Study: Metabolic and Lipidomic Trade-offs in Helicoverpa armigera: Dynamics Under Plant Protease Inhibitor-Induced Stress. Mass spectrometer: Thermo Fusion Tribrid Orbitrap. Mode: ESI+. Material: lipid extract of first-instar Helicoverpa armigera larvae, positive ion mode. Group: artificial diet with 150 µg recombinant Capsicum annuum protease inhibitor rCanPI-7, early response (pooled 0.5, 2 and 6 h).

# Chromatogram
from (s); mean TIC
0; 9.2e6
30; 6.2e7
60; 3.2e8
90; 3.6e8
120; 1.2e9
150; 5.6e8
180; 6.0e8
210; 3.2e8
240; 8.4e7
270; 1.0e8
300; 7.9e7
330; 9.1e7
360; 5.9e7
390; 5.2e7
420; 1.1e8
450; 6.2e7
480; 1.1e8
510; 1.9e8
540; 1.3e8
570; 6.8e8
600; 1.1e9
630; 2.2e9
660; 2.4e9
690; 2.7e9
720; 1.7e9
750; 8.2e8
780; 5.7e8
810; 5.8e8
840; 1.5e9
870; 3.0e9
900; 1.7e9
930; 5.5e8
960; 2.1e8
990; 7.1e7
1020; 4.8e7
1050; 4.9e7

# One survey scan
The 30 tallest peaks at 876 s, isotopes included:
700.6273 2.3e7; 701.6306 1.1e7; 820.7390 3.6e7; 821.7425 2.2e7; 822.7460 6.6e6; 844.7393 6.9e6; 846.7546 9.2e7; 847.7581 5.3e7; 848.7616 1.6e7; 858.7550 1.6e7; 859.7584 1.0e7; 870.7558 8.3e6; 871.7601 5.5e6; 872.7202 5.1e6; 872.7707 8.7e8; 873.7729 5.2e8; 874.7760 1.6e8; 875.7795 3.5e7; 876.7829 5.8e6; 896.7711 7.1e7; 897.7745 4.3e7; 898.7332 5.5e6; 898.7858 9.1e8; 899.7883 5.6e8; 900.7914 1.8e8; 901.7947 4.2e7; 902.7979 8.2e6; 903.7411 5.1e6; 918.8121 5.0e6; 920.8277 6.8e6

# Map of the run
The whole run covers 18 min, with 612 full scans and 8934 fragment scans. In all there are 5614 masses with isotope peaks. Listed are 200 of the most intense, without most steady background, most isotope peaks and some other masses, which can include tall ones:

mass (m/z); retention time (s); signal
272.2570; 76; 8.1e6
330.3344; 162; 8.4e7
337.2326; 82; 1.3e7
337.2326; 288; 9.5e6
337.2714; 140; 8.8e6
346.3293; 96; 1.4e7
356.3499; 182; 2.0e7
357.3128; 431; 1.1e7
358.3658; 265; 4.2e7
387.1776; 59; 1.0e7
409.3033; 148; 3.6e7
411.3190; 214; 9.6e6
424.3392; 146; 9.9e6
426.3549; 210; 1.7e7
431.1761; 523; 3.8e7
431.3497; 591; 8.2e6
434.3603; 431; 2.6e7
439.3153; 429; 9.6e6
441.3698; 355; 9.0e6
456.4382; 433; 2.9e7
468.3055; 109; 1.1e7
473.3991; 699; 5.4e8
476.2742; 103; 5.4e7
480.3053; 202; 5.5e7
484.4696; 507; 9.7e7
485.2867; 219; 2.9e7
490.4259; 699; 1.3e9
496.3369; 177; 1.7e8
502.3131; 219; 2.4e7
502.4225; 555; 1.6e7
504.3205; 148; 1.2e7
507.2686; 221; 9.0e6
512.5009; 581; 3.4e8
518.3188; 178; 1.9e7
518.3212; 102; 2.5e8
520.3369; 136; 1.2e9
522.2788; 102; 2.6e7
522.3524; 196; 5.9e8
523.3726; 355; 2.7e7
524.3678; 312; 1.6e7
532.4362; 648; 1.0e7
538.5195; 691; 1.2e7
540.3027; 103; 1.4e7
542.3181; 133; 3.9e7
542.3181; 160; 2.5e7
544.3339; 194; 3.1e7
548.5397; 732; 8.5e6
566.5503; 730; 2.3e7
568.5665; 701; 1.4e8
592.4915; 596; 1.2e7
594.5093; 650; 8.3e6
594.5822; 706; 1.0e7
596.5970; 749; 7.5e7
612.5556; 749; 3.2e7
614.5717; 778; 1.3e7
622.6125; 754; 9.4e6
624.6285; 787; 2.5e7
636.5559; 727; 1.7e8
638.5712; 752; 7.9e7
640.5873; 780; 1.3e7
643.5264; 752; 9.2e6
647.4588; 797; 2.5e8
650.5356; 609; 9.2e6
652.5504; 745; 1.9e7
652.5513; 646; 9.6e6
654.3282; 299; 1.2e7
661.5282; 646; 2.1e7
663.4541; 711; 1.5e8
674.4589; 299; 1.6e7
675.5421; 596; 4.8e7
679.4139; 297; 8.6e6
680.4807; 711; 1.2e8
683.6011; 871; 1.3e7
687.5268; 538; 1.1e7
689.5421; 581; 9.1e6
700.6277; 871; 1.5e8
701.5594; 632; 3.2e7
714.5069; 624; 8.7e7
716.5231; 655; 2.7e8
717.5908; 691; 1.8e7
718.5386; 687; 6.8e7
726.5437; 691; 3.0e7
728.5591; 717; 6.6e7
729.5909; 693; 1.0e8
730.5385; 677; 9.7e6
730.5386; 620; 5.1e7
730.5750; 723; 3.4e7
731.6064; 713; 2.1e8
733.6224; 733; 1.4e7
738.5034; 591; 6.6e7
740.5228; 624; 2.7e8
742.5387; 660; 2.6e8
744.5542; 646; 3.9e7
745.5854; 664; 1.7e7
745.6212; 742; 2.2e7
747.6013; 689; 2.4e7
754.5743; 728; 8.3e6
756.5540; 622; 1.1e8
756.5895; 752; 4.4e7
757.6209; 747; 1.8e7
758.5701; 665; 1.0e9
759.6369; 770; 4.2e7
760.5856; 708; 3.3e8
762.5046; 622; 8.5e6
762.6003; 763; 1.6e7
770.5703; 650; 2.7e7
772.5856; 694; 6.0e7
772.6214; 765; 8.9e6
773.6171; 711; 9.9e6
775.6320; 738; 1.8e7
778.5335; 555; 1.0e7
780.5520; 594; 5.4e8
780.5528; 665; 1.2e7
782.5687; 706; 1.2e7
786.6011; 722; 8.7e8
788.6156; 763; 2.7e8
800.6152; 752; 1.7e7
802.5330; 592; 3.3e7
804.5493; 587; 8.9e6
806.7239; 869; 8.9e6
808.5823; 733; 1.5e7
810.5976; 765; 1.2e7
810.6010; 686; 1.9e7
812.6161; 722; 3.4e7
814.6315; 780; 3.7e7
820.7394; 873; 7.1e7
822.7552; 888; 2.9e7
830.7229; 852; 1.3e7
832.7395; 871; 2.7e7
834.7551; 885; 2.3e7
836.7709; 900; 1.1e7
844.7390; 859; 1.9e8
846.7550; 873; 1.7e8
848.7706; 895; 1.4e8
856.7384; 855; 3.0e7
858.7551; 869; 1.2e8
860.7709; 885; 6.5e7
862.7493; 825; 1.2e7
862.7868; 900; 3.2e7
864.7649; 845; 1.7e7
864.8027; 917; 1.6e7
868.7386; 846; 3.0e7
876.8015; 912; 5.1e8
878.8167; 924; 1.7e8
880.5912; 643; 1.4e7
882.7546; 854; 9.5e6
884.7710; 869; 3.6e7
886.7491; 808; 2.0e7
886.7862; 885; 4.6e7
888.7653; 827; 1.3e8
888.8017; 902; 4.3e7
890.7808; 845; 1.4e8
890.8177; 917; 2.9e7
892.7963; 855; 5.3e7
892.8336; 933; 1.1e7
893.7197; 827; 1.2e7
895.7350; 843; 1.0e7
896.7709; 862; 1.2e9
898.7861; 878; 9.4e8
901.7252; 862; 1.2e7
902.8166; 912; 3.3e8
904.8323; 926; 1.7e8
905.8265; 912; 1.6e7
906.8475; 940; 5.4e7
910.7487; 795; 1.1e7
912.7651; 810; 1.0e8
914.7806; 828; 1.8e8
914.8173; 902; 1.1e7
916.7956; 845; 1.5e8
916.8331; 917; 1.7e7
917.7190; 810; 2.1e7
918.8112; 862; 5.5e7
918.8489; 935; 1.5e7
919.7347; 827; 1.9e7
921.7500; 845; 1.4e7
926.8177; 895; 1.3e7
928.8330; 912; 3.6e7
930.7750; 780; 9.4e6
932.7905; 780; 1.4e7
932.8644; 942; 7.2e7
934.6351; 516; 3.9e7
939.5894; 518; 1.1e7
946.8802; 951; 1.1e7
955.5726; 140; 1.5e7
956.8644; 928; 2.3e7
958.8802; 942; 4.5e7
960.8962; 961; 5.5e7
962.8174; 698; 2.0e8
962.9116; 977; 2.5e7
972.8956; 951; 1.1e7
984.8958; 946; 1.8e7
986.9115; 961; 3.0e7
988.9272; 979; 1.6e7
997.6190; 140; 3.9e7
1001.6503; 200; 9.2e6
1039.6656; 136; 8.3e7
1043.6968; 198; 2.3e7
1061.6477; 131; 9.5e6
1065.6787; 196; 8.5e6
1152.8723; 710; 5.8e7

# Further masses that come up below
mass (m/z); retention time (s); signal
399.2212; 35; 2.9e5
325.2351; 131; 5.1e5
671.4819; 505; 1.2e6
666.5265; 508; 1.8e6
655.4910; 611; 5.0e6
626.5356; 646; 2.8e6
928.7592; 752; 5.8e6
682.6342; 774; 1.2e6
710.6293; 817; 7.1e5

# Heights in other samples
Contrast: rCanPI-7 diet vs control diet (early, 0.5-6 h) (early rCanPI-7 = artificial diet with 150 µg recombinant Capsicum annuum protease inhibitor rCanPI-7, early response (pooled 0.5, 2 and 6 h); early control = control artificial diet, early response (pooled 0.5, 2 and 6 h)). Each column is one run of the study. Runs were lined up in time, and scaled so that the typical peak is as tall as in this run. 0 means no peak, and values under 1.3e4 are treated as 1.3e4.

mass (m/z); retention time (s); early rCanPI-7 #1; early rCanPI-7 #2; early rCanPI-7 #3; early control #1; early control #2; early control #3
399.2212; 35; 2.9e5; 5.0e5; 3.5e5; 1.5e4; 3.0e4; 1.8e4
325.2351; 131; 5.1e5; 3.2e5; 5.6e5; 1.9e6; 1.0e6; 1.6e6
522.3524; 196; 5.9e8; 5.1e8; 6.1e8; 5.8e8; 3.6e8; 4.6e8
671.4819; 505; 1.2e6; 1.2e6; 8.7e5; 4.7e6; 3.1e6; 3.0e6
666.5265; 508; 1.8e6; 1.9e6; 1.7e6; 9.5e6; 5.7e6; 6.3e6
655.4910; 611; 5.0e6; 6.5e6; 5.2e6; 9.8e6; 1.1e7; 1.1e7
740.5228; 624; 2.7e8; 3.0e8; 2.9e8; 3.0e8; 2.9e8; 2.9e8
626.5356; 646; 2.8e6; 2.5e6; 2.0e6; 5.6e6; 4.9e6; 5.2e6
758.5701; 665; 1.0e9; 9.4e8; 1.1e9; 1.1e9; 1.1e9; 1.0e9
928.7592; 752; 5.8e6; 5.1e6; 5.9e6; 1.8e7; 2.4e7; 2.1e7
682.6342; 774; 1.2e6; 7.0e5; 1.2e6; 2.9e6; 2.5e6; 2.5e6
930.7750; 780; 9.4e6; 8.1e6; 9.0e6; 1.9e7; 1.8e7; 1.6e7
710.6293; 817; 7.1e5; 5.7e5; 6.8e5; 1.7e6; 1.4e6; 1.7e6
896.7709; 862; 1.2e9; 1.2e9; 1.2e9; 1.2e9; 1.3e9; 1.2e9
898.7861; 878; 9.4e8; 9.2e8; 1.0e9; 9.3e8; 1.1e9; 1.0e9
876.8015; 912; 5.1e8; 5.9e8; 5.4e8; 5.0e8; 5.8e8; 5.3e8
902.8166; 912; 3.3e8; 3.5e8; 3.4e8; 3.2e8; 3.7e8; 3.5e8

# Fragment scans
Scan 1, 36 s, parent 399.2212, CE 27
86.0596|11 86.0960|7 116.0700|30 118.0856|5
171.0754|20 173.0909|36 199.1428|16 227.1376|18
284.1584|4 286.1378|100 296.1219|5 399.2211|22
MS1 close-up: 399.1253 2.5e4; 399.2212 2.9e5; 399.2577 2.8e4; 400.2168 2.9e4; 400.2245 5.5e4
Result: Ion C18H31N4O6+, likely [M+H]+ of C18H30N4O6; structure open. Confidence 0.97.
Peak assignments:
- 86.0596 C4H8NO+
- 86.0960 C5H12N+
- 116.0700 C5H10NO2+
- 118.0856 C5H12NO2+
- 171.0754 C7H11N2O3+
- 173.0909 C7H13N2O3+
- 199.1428 C10H19N2O2+
- 227.1376 C11H19N2O3+ (C7H12N2O3 lost)
- 284.1584 C13H22N3O4+ (C5H9NO2 lost)
- 286.1378 C12H20N3O5+ (C6H11NO lost)
- 296.1219 C13H18N3O5+ (C5H13NO lost)
- 399.2211 C18H31N4O6+ (precursor)

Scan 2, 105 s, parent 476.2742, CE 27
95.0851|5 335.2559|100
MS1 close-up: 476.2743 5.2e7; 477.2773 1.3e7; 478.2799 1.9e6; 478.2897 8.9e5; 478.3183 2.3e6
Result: [M+H]+ of LPE 18:3, C23H42NO7P (rule-based lipid annotation).
Peak assignments:
- 95.0851 C7H11+
- 335.2559 C21H35O3+ (C2H8NO4P lost)

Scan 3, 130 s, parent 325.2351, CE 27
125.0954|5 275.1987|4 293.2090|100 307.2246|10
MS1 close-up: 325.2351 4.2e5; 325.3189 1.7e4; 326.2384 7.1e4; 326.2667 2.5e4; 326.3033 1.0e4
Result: A weak lead: FA 18:3;O2 methyl ester, C19H32O4, [M+H]+. Confidence 0.66.
Peak assignments:
- 125.0954 C8H13O+
- 275.1987 C18H27O2+
- 293.2090 C18H29O3+ (CH4O lost)
- 307.2246 C19H31O3+ (H2O lost)

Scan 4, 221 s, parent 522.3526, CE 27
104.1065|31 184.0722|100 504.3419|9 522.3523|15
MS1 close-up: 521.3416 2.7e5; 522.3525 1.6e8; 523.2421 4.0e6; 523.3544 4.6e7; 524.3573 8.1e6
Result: lysophosphatidylcholine; LPC 18:1; C26H52NO7P; [M+H]+.
Peak assignments:
- 104.1065 C5H14NO+
- 184.0722 C5H15NO4P+
- 504.3419 C26H51NO6P+ (H2O lost)
- 522.3523 C26H53NO7P+ (precursor)

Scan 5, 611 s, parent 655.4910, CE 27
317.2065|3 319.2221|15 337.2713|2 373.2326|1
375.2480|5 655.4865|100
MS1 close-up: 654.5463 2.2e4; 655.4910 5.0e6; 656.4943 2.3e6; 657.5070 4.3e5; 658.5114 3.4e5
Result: Ion C39H68NaO6+, likely [M+Na]+ of C39H68O6; structure open. Confidence 0.79.
Peak assignments:
- 317.2065 C18H30NaO3+
- 319.2221 C18H32NaO3+
- 655.4865 C39H68NaO6+ (precursor)

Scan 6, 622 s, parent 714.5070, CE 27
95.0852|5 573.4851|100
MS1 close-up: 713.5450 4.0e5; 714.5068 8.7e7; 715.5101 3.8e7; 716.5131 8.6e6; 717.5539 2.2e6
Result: PE 34:3, C39H72NO8P, [M+H]+; phosphatidylethanolamine by its class-specific fragments.
Peak assignments:
- 95.0852 C7H11+
- 573.4851 C37H65O4+ (C2H8NO4P lost)

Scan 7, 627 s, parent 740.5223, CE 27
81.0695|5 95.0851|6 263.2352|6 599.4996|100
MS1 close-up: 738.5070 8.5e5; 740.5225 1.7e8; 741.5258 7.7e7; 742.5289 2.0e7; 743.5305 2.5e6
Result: Lipid: PE 36:4 (C41H74NO8P, [M+H]+).
Peak assignments:
- 81.0695 C6H9+
- 95.0851 C7H11+
- 263.2352 C18H31O+
- 599.4996 C39H67O4+ (C2H8NO4P lost)

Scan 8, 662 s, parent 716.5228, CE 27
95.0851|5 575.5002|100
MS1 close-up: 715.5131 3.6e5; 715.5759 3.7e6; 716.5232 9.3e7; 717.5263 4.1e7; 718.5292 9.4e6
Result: Level 3: PE 34:2 | C39H74NO8P | [M+H]+.
Peak assignments:
- 95.0851 C7H11+
- 575.5002 C37H67O4+ (C2H8NO4P lost)

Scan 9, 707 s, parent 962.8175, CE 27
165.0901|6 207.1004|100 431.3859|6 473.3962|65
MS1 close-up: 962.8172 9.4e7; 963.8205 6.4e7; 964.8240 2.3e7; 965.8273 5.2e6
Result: alpha-TOCHOPHERYL ACETATE, CC(=O)Oc1c(C)c(C)c2c(c1C)CCC(C)(CCCC(C)CCCC(C)CCCC(C)C)O2 or a close isomer (C31H52O3, [2M+NH4]+). Confidence 0.91. Likely class: Prenol lipids. This ion alone may not settle the call.
Peak assignments:
- 165.0901 C10H13O2+
- 207.1004 C12H15O3+
- 431.3859 C29H51O2+
- 473.3962 C31H53O3+

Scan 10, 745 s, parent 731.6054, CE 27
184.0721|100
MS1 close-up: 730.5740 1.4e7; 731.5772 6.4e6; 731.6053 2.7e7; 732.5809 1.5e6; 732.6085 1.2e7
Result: Lipid: SM 36:1;O2 (C41H83N2O6P, [M+H]+). Sum composition; the individual chains are not resolved.
Peak assignments:
- 184.0721 C5H15NO4P+

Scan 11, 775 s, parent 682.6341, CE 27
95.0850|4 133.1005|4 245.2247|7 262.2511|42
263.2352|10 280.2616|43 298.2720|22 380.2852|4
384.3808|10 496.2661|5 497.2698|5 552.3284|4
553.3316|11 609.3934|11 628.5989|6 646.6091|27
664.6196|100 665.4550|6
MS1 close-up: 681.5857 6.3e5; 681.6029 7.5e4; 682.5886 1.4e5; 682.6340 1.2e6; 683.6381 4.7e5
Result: Ion C42H84NO5+, likely [M+H]+ of C42H83NO5; structure open. Confidence 0.97.
Peak assignments:
- 95.0850 C7H11+
- 133.1005 C10H13+
- 245.2247 C18H29+
- 262.2511 C18H32N+
- 263.2352 C18H31O+
- 280.2616 C18H34NO+
- 298.2720 C18H36NO2+
- 384.3808 C24H50NO2+
- 628.5989 C42H78NO2+ (3 H2O lost)
- 646.6091 C42H80NO3+ (2 H2O lost)
- 664.6196 C42H82NO4+ (H2O lost)

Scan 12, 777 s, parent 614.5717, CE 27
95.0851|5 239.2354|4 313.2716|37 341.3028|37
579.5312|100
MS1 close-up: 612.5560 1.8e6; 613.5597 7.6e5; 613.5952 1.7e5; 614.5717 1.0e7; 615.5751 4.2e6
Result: Fragments are those of a diacylglycerol. Mass fits DG 16:0_18:0, C37H72O5, as [M+NH4]+.
Peak assignments:
- 95.0851 C7H11+
- 239.2354 C16H31O+
- 313.2716 C19H37O3+
- 341.3028 C21H41O3+
- 579.5312 C37H71O4+ (H2O + NH3 lost)

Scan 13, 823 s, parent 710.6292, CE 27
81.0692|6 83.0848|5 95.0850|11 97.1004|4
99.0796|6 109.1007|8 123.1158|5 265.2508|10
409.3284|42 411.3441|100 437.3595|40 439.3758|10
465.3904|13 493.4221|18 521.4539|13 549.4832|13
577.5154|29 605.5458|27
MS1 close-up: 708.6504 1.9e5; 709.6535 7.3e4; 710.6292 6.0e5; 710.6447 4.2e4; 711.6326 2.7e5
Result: triacylglycerol; TG 40:1; C43H80O6; [M+NH4]+. Sum composition; the individual chains are not resolved.
Peak assignments:
- 81.0692 C6H9+
- 83.0848 C6H11+
- 95.0850 C7H11+
- 97.1004 C7H13+
- 99.0796 C6H11O+
- 109.1007 C8H13+
- 123.1158 C9H15+
- 265.2508 C18H33O+
- 409.3284 C25H45O4+
- 411.3441 C25H47O4+
- 437.3595 C27H49O4+
- 439.3758 C27H51O4+
- 465.3904 C29H53O4+
- 493.4221 C31H57O4+
- 521.4539 C33H61O4+ (C10H23NO2 lost)
- 549.4832 C35H65O4+ (C8H19NO2 lost)
- 577.5154 C37H69O4+ (C6H15NO2 lost)
- 605.5458 C39H73O4+ (C4H11NO2 lost)

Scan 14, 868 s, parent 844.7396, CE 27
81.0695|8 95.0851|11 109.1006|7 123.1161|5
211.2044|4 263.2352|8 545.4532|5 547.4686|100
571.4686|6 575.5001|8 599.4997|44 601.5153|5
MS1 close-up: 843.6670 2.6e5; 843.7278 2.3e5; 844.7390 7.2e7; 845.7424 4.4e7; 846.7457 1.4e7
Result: Level 3: TG 50:4 | C53H94O6 | [M+NH4]+. Only the total of carbons and double bonds is known.
Peak assignments:
- 81.0695 C6H9+
- 95.0851 C7H11+
- 109.1006 C8H13+
- 123.1161 C9H15+
- 211.2044 C14H27O+
- 263.2352 C18H31O+
- 545.4532 C35H61O4+
- 547.4686 C35H63O4+
- 571.4686 C37H63O4+
- 575.5001 C37H67O4+
- 599.4997 C39H67O4+
- 601.5153 C39H69O4+

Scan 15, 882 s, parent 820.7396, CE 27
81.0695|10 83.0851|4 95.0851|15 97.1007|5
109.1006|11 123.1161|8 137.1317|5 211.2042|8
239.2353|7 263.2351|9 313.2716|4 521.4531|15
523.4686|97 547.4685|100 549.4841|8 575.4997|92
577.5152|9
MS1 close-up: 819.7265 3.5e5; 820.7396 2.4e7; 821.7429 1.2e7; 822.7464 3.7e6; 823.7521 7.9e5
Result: triacylglycerol; TG 48:2; C51H94O6; [M+NH4]+.
Peak assignments:
- 81.0695 C6H9+
- 83.0851 C6H11+
- 95.0851 C7H11+
- 97.1007 C7H13+
- 109.1006 C8H13+
- 123.1161 C9H15+
- 137.1317 C10H17+
- 211.2042 C14H27O+
- 239.2353 C16H31O+
- 263.2351 C18H31O+
- 313.2716 C19H37O3+
- 521.4531 C33H61O4+
- 523.4686 C33H63O4+
- 547.4685 C35H63O4+
- 549.4841 C35H65O4+
- 575.4997 C37H67O4+
- 577.5152 C37H69O4+

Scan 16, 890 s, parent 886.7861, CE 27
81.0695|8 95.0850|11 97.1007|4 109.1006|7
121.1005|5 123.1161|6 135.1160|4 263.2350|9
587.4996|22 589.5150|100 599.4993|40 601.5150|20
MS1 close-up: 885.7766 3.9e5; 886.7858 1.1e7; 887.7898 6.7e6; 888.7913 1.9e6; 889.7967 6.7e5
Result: triacylglycerol; TG 53:4; C56H100O6; [M+NH4]+.
Peak assignments:
- 81.0695 C6H9+
- 95.0850 C7H11+
- 97.1007 C7H13+
- 109.1006 C8H13+
- 121.1005 C9H13+
- 123.1161 C9H15+
- 135.1160 C10H15+
- 263.2350 C18H31O+
- 587.4996 C38H67O4+
- 589.5150 C38H69O4+
- 599.4993 C39H67O4+
- 601.5150 C39H69O4+

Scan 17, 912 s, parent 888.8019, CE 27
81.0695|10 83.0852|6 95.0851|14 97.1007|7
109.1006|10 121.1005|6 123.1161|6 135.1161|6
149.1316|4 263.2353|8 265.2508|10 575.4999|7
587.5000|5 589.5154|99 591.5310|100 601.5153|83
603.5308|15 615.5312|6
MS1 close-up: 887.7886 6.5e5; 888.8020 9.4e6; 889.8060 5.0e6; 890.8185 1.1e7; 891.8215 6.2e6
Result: [M+NH4]+ of TG 53:3, C56H102O6 (rule-based lipid annotation).
Peak assignments:
- 81.0695 C6H9+
- 83.0852 C6H11+
- 95.0851 C7H11+
- 97.1007 C7H13+
- 109.1006 C8H13+
- 121.1005 C9H13+
- 123.1161 C9H15+
- 135.1161 C10H15+
- 149.1316 C11H17+
- 263.2353 C18H31O+
- 265.2508 C18H33O+
- 575.4999 C37H67O4+
- 587.5000 C38H67O4+
- 589.5154 C38H69O4+
- 591.5310 C38H71O4+
- 601.5153 C39H69O4+
- 603.5308 C39H71O4+
- 615.5312 C40H71O4+

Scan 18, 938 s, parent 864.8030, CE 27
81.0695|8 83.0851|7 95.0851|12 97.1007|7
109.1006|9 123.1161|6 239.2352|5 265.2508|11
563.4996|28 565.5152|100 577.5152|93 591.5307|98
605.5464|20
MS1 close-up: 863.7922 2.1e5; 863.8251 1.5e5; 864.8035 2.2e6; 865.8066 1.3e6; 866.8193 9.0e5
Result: [M+NH4]+ of TG 51:1, C54H102O6 (rule-based lipid annotation).
Peak assignments:
- 81.0695 C6H9+
- 83.0851 C6H11+
- 95.0851 C7H11+
- 97.1007 C7H13+
- 109.1006 C8H13+
- 123.1161 C9H15+
- 239.2352 C16H31O+
- 265.2508 C18H33O+
- 563.4996 C36H67O4+
- 565.5152 C36H69O4+
- 577.5152 C37H69O4+
- 591.5307 C38H71O4+
- 605.5464 C39H73O4+

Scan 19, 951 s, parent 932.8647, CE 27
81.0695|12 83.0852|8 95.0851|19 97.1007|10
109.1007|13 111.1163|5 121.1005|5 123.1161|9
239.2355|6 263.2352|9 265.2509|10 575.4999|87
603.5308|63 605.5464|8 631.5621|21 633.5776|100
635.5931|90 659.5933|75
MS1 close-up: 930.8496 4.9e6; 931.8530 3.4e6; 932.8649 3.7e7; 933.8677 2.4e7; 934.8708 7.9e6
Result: Level 3: TG 56:2 | C59H110O6 | [M+NH4]+.
Peak assignments:
- 81.0695 C6H9+
- 83.0852 C6H11+
- 95.0851 C7H11+
- 97.1007 C7H13+
- 109.1007 C8H13+
- 111.1163 C8H15+
- 121.1005 C9H13+
- 123.1161 C9H15+
- 239.2355 C16H31O+
- 263.2352 C18H31O+
- 265.2509 C18H33O+
- 575.4999 C37H67O4+
- 603.5308 C39H71O4+
- 605.5464 C39H73O4+
- 631.5621 C41H75O4+
- 633.5776 C41H77O4+
- 635.5931 C41H79O4+
- 659.5933 C43H79O4+

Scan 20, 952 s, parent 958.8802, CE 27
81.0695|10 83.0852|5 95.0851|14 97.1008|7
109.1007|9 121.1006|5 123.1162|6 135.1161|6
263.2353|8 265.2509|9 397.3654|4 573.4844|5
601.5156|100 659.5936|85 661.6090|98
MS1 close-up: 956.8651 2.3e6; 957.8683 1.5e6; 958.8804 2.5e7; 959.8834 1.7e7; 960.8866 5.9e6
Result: Lipid: TG 58:3 (C61H112O6, [M+NH4]+).
Peak assignments:
- 81.0695 C6H9+
- 83.0852 C6H11+
- 95.0851 C7H11+
- 97.1008 C7H13+
- 109.1007 C8H13+
- 121.1006 C9H13+
- 123.1162 C9H15+
- 135.1161 C10H15+
- 263.2353 C18H31O+
- 265.2509 C18H33O+
- 397.3654 C25H49O3+
- 573.4844 C37H65O4+
- 601.5156 C39H69O4+
- 659.5936 C43H79O4+
- 661.6090 C43H81O4+

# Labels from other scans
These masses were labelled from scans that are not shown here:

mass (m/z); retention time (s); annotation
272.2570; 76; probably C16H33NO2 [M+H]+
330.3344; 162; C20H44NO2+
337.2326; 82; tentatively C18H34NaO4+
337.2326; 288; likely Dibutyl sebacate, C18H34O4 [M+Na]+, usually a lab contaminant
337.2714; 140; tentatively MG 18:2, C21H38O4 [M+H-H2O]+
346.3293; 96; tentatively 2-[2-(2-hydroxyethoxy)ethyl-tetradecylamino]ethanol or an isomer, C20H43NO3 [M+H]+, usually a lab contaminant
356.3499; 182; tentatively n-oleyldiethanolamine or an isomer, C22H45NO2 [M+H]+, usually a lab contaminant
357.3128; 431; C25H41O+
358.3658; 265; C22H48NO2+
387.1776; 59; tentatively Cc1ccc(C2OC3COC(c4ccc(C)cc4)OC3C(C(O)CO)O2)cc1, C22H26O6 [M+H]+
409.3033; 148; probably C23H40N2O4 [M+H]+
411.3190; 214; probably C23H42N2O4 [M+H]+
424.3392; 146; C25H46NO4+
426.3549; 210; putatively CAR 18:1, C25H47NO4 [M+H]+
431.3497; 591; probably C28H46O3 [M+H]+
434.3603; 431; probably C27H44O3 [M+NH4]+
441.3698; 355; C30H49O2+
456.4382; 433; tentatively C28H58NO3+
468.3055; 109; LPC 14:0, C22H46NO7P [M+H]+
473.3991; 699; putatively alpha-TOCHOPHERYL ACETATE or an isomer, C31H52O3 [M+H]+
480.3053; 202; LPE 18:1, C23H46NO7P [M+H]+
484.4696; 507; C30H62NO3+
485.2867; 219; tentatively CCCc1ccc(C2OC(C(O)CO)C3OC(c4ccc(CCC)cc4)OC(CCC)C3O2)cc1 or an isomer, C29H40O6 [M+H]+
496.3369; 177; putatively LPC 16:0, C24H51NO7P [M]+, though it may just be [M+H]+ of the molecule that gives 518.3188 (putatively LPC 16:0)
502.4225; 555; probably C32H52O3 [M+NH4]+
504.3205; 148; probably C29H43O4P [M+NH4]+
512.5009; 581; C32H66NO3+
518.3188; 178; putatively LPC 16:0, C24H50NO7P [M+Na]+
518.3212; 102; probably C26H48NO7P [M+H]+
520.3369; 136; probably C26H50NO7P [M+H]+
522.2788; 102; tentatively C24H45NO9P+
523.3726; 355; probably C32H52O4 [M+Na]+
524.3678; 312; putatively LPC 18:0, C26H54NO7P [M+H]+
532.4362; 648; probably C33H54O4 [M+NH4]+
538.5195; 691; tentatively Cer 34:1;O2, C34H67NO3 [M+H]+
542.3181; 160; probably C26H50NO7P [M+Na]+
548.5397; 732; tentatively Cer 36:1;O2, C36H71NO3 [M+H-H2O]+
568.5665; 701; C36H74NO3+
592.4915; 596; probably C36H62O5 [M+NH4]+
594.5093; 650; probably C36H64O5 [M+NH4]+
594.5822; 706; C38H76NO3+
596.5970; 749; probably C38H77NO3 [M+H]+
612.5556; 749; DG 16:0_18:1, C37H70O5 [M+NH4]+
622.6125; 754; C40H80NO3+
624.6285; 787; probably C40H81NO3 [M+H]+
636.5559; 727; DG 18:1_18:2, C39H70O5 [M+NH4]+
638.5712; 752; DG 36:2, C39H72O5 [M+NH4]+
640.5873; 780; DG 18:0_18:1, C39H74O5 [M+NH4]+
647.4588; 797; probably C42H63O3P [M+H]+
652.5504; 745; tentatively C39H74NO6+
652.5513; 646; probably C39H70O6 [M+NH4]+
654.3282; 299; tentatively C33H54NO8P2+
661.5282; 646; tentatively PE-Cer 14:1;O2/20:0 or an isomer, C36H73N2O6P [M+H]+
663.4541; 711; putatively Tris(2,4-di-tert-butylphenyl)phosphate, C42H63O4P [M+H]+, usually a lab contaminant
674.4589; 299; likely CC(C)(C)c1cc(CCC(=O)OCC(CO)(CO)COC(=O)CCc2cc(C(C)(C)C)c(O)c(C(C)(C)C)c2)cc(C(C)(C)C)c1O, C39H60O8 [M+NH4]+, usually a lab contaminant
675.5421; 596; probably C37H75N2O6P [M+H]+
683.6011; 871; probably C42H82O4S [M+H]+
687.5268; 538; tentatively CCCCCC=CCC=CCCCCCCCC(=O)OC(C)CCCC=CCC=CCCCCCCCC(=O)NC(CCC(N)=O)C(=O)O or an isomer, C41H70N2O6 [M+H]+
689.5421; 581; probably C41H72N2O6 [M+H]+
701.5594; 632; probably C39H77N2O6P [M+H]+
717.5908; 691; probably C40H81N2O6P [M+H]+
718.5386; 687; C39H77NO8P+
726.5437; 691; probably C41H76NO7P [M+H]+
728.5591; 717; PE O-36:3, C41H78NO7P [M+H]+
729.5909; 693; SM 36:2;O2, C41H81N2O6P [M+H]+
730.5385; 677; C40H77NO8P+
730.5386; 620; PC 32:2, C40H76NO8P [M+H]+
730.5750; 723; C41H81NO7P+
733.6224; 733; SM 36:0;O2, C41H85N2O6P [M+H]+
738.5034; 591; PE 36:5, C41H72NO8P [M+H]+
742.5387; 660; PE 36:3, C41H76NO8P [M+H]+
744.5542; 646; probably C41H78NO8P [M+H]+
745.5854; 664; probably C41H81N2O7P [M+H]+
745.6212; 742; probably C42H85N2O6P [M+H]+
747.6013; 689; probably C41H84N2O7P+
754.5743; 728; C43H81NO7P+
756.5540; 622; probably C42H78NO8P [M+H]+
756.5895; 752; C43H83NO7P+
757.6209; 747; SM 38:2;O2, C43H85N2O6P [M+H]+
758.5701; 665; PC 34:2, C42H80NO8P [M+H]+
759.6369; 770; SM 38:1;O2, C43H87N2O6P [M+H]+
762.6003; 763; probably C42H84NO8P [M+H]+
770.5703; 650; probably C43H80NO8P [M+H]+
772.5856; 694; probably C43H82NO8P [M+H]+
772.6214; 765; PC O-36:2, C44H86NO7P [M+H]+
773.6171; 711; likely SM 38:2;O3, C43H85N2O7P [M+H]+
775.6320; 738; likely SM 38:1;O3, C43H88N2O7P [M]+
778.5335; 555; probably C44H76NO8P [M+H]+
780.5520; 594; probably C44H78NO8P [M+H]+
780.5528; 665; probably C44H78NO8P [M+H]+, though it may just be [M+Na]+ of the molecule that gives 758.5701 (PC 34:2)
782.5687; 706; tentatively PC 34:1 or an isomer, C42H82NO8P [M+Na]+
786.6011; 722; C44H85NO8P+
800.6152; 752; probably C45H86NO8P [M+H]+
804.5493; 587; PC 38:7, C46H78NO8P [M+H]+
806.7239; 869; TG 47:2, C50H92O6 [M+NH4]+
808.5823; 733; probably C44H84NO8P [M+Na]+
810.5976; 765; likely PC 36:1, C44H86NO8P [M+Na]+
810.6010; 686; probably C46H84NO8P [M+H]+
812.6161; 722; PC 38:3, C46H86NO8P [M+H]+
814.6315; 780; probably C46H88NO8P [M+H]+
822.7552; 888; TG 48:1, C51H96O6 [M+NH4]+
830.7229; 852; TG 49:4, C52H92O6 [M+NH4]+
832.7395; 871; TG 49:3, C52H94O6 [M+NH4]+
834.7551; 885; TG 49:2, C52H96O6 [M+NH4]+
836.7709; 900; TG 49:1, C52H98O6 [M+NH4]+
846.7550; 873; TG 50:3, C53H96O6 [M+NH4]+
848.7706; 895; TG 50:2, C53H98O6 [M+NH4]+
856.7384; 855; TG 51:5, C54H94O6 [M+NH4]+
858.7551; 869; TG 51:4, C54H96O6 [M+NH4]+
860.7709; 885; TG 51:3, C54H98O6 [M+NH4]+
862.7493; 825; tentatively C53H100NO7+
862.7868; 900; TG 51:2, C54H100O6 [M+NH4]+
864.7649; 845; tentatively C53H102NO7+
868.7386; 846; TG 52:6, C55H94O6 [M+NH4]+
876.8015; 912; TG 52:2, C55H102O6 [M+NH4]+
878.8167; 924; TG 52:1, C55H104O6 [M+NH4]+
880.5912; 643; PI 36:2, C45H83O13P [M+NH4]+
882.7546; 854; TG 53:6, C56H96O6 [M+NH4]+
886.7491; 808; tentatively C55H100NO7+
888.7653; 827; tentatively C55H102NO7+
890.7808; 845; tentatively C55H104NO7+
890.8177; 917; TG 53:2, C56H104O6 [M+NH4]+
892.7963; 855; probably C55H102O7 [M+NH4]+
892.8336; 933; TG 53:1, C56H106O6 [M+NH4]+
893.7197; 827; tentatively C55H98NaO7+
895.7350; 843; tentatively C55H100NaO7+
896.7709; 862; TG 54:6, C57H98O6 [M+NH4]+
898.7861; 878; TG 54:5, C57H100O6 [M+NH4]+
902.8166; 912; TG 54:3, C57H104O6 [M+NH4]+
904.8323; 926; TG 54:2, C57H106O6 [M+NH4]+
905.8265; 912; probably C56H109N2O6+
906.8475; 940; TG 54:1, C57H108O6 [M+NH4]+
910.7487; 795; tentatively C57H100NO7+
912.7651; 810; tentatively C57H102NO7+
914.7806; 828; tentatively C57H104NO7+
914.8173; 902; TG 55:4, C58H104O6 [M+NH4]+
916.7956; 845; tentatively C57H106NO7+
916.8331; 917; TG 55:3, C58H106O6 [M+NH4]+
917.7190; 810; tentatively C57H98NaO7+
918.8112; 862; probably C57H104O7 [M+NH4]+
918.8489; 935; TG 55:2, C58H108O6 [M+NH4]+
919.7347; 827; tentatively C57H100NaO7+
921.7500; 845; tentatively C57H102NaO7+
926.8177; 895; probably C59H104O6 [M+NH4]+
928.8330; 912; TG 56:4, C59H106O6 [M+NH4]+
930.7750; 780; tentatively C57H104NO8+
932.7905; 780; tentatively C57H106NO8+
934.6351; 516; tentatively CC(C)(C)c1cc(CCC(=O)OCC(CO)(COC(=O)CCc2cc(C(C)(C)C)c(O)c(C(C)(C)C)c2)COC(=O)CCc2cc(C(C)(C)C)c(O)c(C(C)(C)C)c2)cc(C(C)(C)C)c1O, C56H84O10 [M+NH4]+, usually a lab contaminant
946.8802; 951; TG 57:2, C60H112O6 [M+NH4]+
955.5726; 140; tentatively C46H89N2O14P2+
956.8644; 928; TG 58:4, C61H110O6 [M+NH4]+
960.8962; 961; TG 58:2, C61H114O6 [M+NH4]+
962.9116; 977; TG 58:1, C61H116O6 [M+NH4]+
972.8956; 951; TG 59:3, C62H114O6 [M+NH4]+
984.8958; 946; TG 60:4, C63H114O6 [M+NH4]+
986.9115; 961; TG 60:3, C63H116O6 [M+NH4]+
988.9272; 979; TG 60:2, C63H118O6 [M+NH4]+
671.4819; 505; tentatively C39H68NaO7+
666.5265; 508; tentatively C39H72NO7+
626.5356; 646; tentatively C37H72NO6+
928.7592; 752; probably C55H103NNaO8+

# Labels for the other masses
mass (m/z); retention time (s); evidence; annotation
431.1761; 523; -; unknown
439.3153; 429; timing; probably [M+Na]+ of the molecule that gives 434.3603 (C27H44O3)
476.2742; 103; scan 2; LPE 18:3, C23H42NO7P [M+H]+
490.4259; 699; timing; probably [M+NH4]+ of the molecule that gives 473.3991 (putatively alpha-TOCHOPHERYL ACETATE or an isomer)
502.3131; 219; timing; probably [M+NH4]+ of the molecule that gives 485.2867 (C29H40O6)
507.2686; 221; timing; probably [M+Na]+ of the molecule that gives 485.2867 (C29H40O6)
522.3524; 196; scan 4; LPC 18:1, C26H52NO7P [M+H]+
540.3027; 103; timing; probably [M+Na]+ of the molecule that gives 518.3212 (C26H48NO7P)
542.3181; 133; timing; probably [M+Na]+ of the molecule that gives 520.3369 (C26H50NO7P)
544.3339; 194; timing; probably [M+Na]+ of the molecule that gives 522.3524 (LPC 18:1)
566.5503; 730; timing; probably [M+H]+ of the molecule that gives 548.5397 (tentatively Cer 36:1;O2)
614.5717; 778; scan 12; DG 16:0_18:0, C37H72O5 [M+NH4]+
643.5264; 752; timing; probably [M+Na]+ of the molecule that gives 638.5712 (DG 36:2)
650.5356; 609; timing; probably [M+NH4]+ of the molecule that gives 655.4910 (C39H68O6)
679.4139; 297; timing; probably [M+Na]+ of the molecule that gives 674.4589 (C39H60O8), usually a lab contaminant
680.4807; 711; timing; probably [M+NH4]+ of the molecule that gives 663.4541 (putatively Tris(2,4-di-tert-butylphenyl)phosphate), usually a lab contaminant
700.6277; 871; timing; probably [M+NH4]+ of the molecule that gives 683.6011 (C42H82O4S)
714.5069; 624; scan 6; PE 34:3, C39H72NO8P [M+H]+
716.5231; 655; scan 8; PE 34:2, C39H74NO8P [M+H]+
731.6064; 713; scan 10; SM 36:1;O2, C41H83N2O6P [M+H]+
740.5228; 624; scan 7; PE 36:4, C41H74NO8P [M+H]+
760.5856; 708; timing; probably [M+H]+ of the molecule that gives 782.5687 (tentatively PC 34:1 or an isomer)
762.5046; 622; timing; probably [M+Na]+ of the molecule that gives 740.5228 (PE 36:4)
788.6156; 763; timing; probably [M+H]+ of the molecule that gives 810.5976 (likely PC 36:1)
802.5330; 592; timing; probably [M+Na]+ of the molecule that gives 780.5520 (C44H78NO8P)
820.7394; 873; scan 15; TG 48:2, C51H94O6 [M+NH4]+
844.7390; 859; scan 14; TG 50:4, C53H94O6 [M+NH4]+
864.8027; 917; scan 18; TG 51:1, C54H102O6 [M+NH4]+
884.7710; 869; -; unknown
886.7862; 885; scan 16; TG 53:4, C56H100O6 [M+NH4]+
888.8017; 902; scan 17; TG 53:3, C56H102O6 [M+NH4]+
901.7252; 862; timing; probably [M+Na]+ of the molecule that gives 896.7709 (TG 54:6)
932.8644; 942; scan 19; TG 56:2, C59H110O6 [M+NH4]+
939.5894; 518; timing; probably [M+Na]+ of the molecule that gives 934.6351 (C56H84O10), usually a lab contaminant
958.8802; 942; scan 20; TG 58:3, C61H112O6 [M+NH4]+
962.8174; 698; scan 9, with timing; probably [2M+NH4]+ of the molecule that gives 473.3991 (putatively alpha-TOCHOPHERYL ACETATE or an isomer)
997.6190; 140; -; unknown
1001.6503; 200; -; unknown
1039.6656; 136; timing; probably [2M+H]+ of the molecule that gives 520.3369 (C26H50NO7P)
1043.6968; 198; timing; probably [2M+H]+ of the molecule that gives 522.3524 (LPC 18:1)
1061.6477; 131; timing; probably [2M+Na]+ of the molecule that gives 520.3369 (C26H50NO7P)
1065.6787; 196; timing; probably [2M+Na]+ of the molecule that gives 522.3524 (LPC 18:1)
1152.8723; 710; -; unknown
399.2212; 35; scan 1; probably C18H30N4O6 [M+H]+
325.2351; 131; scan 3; tentatively FA 18:3;O2 methyl ester, C19H32O4 [M+H]+
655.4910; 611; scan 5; probably C39H68O6 [M+Na]+
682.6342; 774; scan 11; probably C42H83NO5 [M+H]+
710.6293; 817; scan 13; TG 40:1, C43H80O6 [M+NH4]+

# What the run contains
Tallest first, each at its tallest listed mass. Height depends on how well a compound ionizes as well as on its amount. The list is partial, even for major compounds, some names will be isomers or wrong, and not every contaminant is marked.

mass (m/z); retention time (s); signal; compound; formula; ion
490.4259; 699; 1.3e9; putatively alpha-TOCHOPHERYL ACETATE or an isomer; C31H52O3; probably [M+NH4]+
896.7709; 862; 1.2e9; TG 54:6; C57H98O6; [M+NH4]+
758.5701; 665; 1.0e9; PC 34:2; C42H80NO8P; [M+H]+
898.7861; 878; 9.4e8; TG 54:5; C57H100O6; [M+NH4]+
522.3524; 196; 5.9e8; LPC 18:1; C26H52NO7P; [M+H]+
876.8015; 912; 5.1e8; TG 52:2; C55H102O6; [M+NH4]+
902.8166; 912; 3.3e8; TG 54:3; C57H104O6; [M+NH4]+
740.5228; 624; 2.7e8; PE 36:4; C41H74NO8P; [M+H]+
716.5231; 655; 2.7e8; PE 34:2; C39H74NO8P; [M+H]+
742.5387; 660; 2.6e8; PE 36:3; C41H76NO8P; [M+H]+
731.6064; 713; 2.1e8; SM 36:1;O2; C41H83N2O6P; [M+H]+
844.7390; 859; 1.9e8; TG 50:4; C53H94O6; [M+NH4]+
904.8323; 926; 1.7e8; TG 54:2; C57H106O6; [M+NH4]+
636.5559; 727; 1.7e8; DG 18:1_18:2; C39H70O5; [M+NH4]+
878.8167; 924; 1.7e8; TG 52:1; C55H104O6; [M+NH4]+
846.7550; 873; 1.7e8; TG 50:3; C53H96O6; [M+NH4]+
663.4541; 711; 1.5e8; putatively Tris(2,4-di-tert-butylphenyl)phosphate, usually a lab contaminant; C42H63O4P; [M+H]+
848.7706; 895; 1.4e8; TG 50:2; C53H98O6; [M+NH4]+
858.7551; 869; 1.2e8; TG 51:4; C54H96O6; [M+NH4]+
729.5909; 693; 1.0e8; SM 36:2;O2; C41H81N2O6P; [M+H]+
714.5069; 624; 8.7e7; PE 34:3; C39H72NO8P; [M+H]+
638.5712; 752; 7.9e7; DG 36:2; C39H72O5; [M+NH4]+
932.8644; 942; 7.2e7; TG 56:2; C59H110O6; [M+NH4]+
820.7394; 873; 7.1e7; TG 48:2; C51H94O6; [M+NH4]+
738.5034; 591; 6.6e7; PE 36:5; C41H72NO8P; [M+H]+
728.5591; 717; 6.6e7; PE O-36:3; C41H78NO7P; [M+H]+
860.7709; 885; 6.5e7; TG 51:3; C54H98O6; [M+NH4]+
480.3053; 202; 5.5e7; LPE 18:1; C23H46NO7P; [M+H]+
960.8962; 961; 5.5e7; TG 58:2; C61H114O6; [M+NH4]+
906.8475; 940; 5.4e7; TG 54:1; C57H108O6; [M+NH4]+
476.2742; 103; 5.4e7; LPE 18:3; C23H42NO7P; [M+H]+
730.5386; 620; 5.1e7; PC 32:2; C40H76NO8P; [M+H]+
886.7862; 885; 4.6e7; TG 53:4; C56H100O6; [M+NH4]+
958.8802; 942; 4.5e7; TG 58:3; C61H112O6; [M+NH4]+
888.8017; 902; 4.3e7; TG 53:3; C56H102O6; [M+NH4]+
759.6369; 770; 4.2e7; SM 38:1;O2; C43H87N2O6P; [M+H]+
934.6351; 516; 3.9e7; tentatively CC(C)(C)c1cc(CCC(=O)OCC(CO)(COC(=O)CCc2cc(C(C)(C)C)c(O)c(C(C)(C)C)c2)COC(=O)CCc2cc(C(C)(C)C)c(O)c(C(C)(C)C)c2)cc(C(C)(C)C)c1O, usually a lab contaminant; C56H84O10; [M+NH4]+
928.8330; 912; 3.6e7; TG 56:4; C59H106O6; [M+NH4]+
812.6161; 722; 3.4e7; PC 38:3; C46H86NO8P; [M+H]+
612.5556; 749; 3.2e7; DG 16:0_18:1; C37H70O5; [M+NH4]+
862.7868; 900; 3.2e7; TG 51:2; C54H100O6; [M+NH4]+
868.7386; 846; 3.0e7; TG 52:6; C55H94O6; [M+NH4]+
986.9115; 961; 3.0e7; TG 60:3; C63H116O6; [M+NH4]+
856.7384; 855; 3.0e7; TG 51:5; C54H94O6; [M+NH4]+
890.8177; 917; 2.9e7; TG 53:2; C56H104O6; [M+NH4]+
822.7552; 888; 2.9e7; TG 48:1; C51H96O6; [M+NH4]+
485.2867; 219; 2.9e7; tentatively CCCc1ccc(C2OC(C(O)CO)C3OC(c4ccc(CCC)cc4)OC(CCC)C3O2)cc1 or an isomer; C29H40O6; [M+H]+
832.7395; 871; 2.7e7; TG 49:3; C52H94O6; [M+NH4]+
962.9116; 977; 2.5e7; TG 58:1; C61H116O6; [M+NH4]+
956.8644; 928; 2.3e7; TG 58:4; C61H110O6; [M+NH4]+
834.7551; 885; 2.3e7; TG 49:2; C52H96O6; [M+NH4]+
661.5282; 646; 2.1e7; tentatively PE-Cer 14:1;O2/20:0 or an isomer; C36H73N2O6P; [M+H]+
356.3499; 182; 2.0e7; tentatively n-oleyldiethanolamine or an isomer, usually a lab contaminant; C22H45NO2; [M+H]+
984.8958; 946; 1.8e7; TG 60:4; C63H114O6; [M+NH4]+
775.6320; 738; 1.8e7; likely SM 38:1;O3; C43H88N2O7P; [M]+
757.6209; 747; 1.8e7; SM 38:2;O2; C43H85N2O6P; [M+H]+
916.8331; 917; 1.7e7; TG 55:3; C58H106O6; [M+NH4]+
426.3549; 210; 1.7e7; putatively CAR 18:1; C25H47NO4; [M+H]+
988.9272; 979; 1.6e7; TG 60:2; C63H118O6; [M+NH4]+
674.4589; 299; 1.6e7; likely CC(C)(C)c1cc(CCC(=O)OCC(CO)(CO)COC(=O)CCc2cc(C(C)(C)C)c(O)c(C(C)(C)C)c2)cc(C(C)(C)C)c1O, usually a lab contaminant; C39H60O8; [M+NH4]+
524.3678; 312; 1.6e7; putatively LPC 18:0; C26H54NO7P; [M+H]+
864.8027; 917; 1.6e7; TG 51:1; C54H102O6; [M+NH4]+
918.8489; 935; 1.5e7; TG 55:2; C58H108O6; [M+NH4]+
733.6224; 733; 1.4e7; SM 36:0;O2; C41H85N2O6P; [M+H]+
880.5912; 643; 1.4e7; PI 36:2; C45H83O13P; [M+NH4]+
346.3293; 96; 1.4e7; tentatively 2-[2-(2-hydroxyethoxy)ethyl-tetradecylamino]ethanol or an isomer, usually a lab contaminant; C20H43NO3; [M+H]+
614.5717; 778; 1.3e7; DG 16:0_18:0; C37H72O5; [M+NH4]+
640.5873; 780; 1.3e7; DG 18:0_18:1; C39H74O5; [M+NH4]+

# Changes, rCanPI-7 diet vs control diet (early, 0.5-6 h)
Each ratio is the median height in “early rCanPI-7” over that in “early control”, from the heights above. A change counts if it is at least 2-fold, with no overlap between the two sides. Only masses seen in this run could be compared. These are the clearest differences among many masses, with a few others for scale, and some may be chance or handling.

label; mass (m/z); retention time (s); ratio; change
probably C18H30N4O6 [M+H]+; 399.2212; 35; 19; more in early rCanPI-7
LPC 18:1, C26H52NO7P [M+H]+; 522.3524; 196; 1.3; not clearly different
TG 52:2, C55H102O6 [M+NH4]+; 876.8015; 912; 1; not clearly different
TG 54:6, C57H98O6 [M+NH4]+; 896.7709; 862; 1; not clearly different
PE 36:4, C41H74NO8P [M+H]+; 740.5228; 624; 1; not clearly different
TG 54:3, C57H104O6 [M+NH4]+; 902.8166; 912; 0.97; not clearly different
TG 54:5, C57H100O6 [M+NH4]+; 898.7861; 878; 0.94; not clearly different
PC 34:2, C42H80NO8P [M+H]+; 758.5701; 665; 0.91; not clearly different
tentatively C57H104NO8+; 930.7750; 780; 0.5; less in early rCanPI-7
tentatively C37H72NO6+; 626.5356; 646; 0.48; less in early rCanPI-7
probably C42H83NO5 [M+H]+; 682.6342; 774; 0.48; less in early rCanPI-7
probably C39H68O6 [M+Na]+; 655.4910; 611; 0.47; less in early rCanPI-7
TG 40:1, C43H80O6 [M+NH4]+; 710.6293; 817; 0.4; less in early rCanPI-7
tentatively C39H68NaO7+; 671.4819; 505; 0.39; less in early rCanPI-7
tentatively FA 18:3;O2 methyl ester, C19H32O4 [M+H]+; 325.2351; 131; 0.32; less in early rCanPI-7
tentatively C39H72NO7+; 666.5265; 508; 0.29; less in early rCanPI-7
probably C55H103NNaO8+; 928.7592; 752; 0.28; less in early rCanPI-7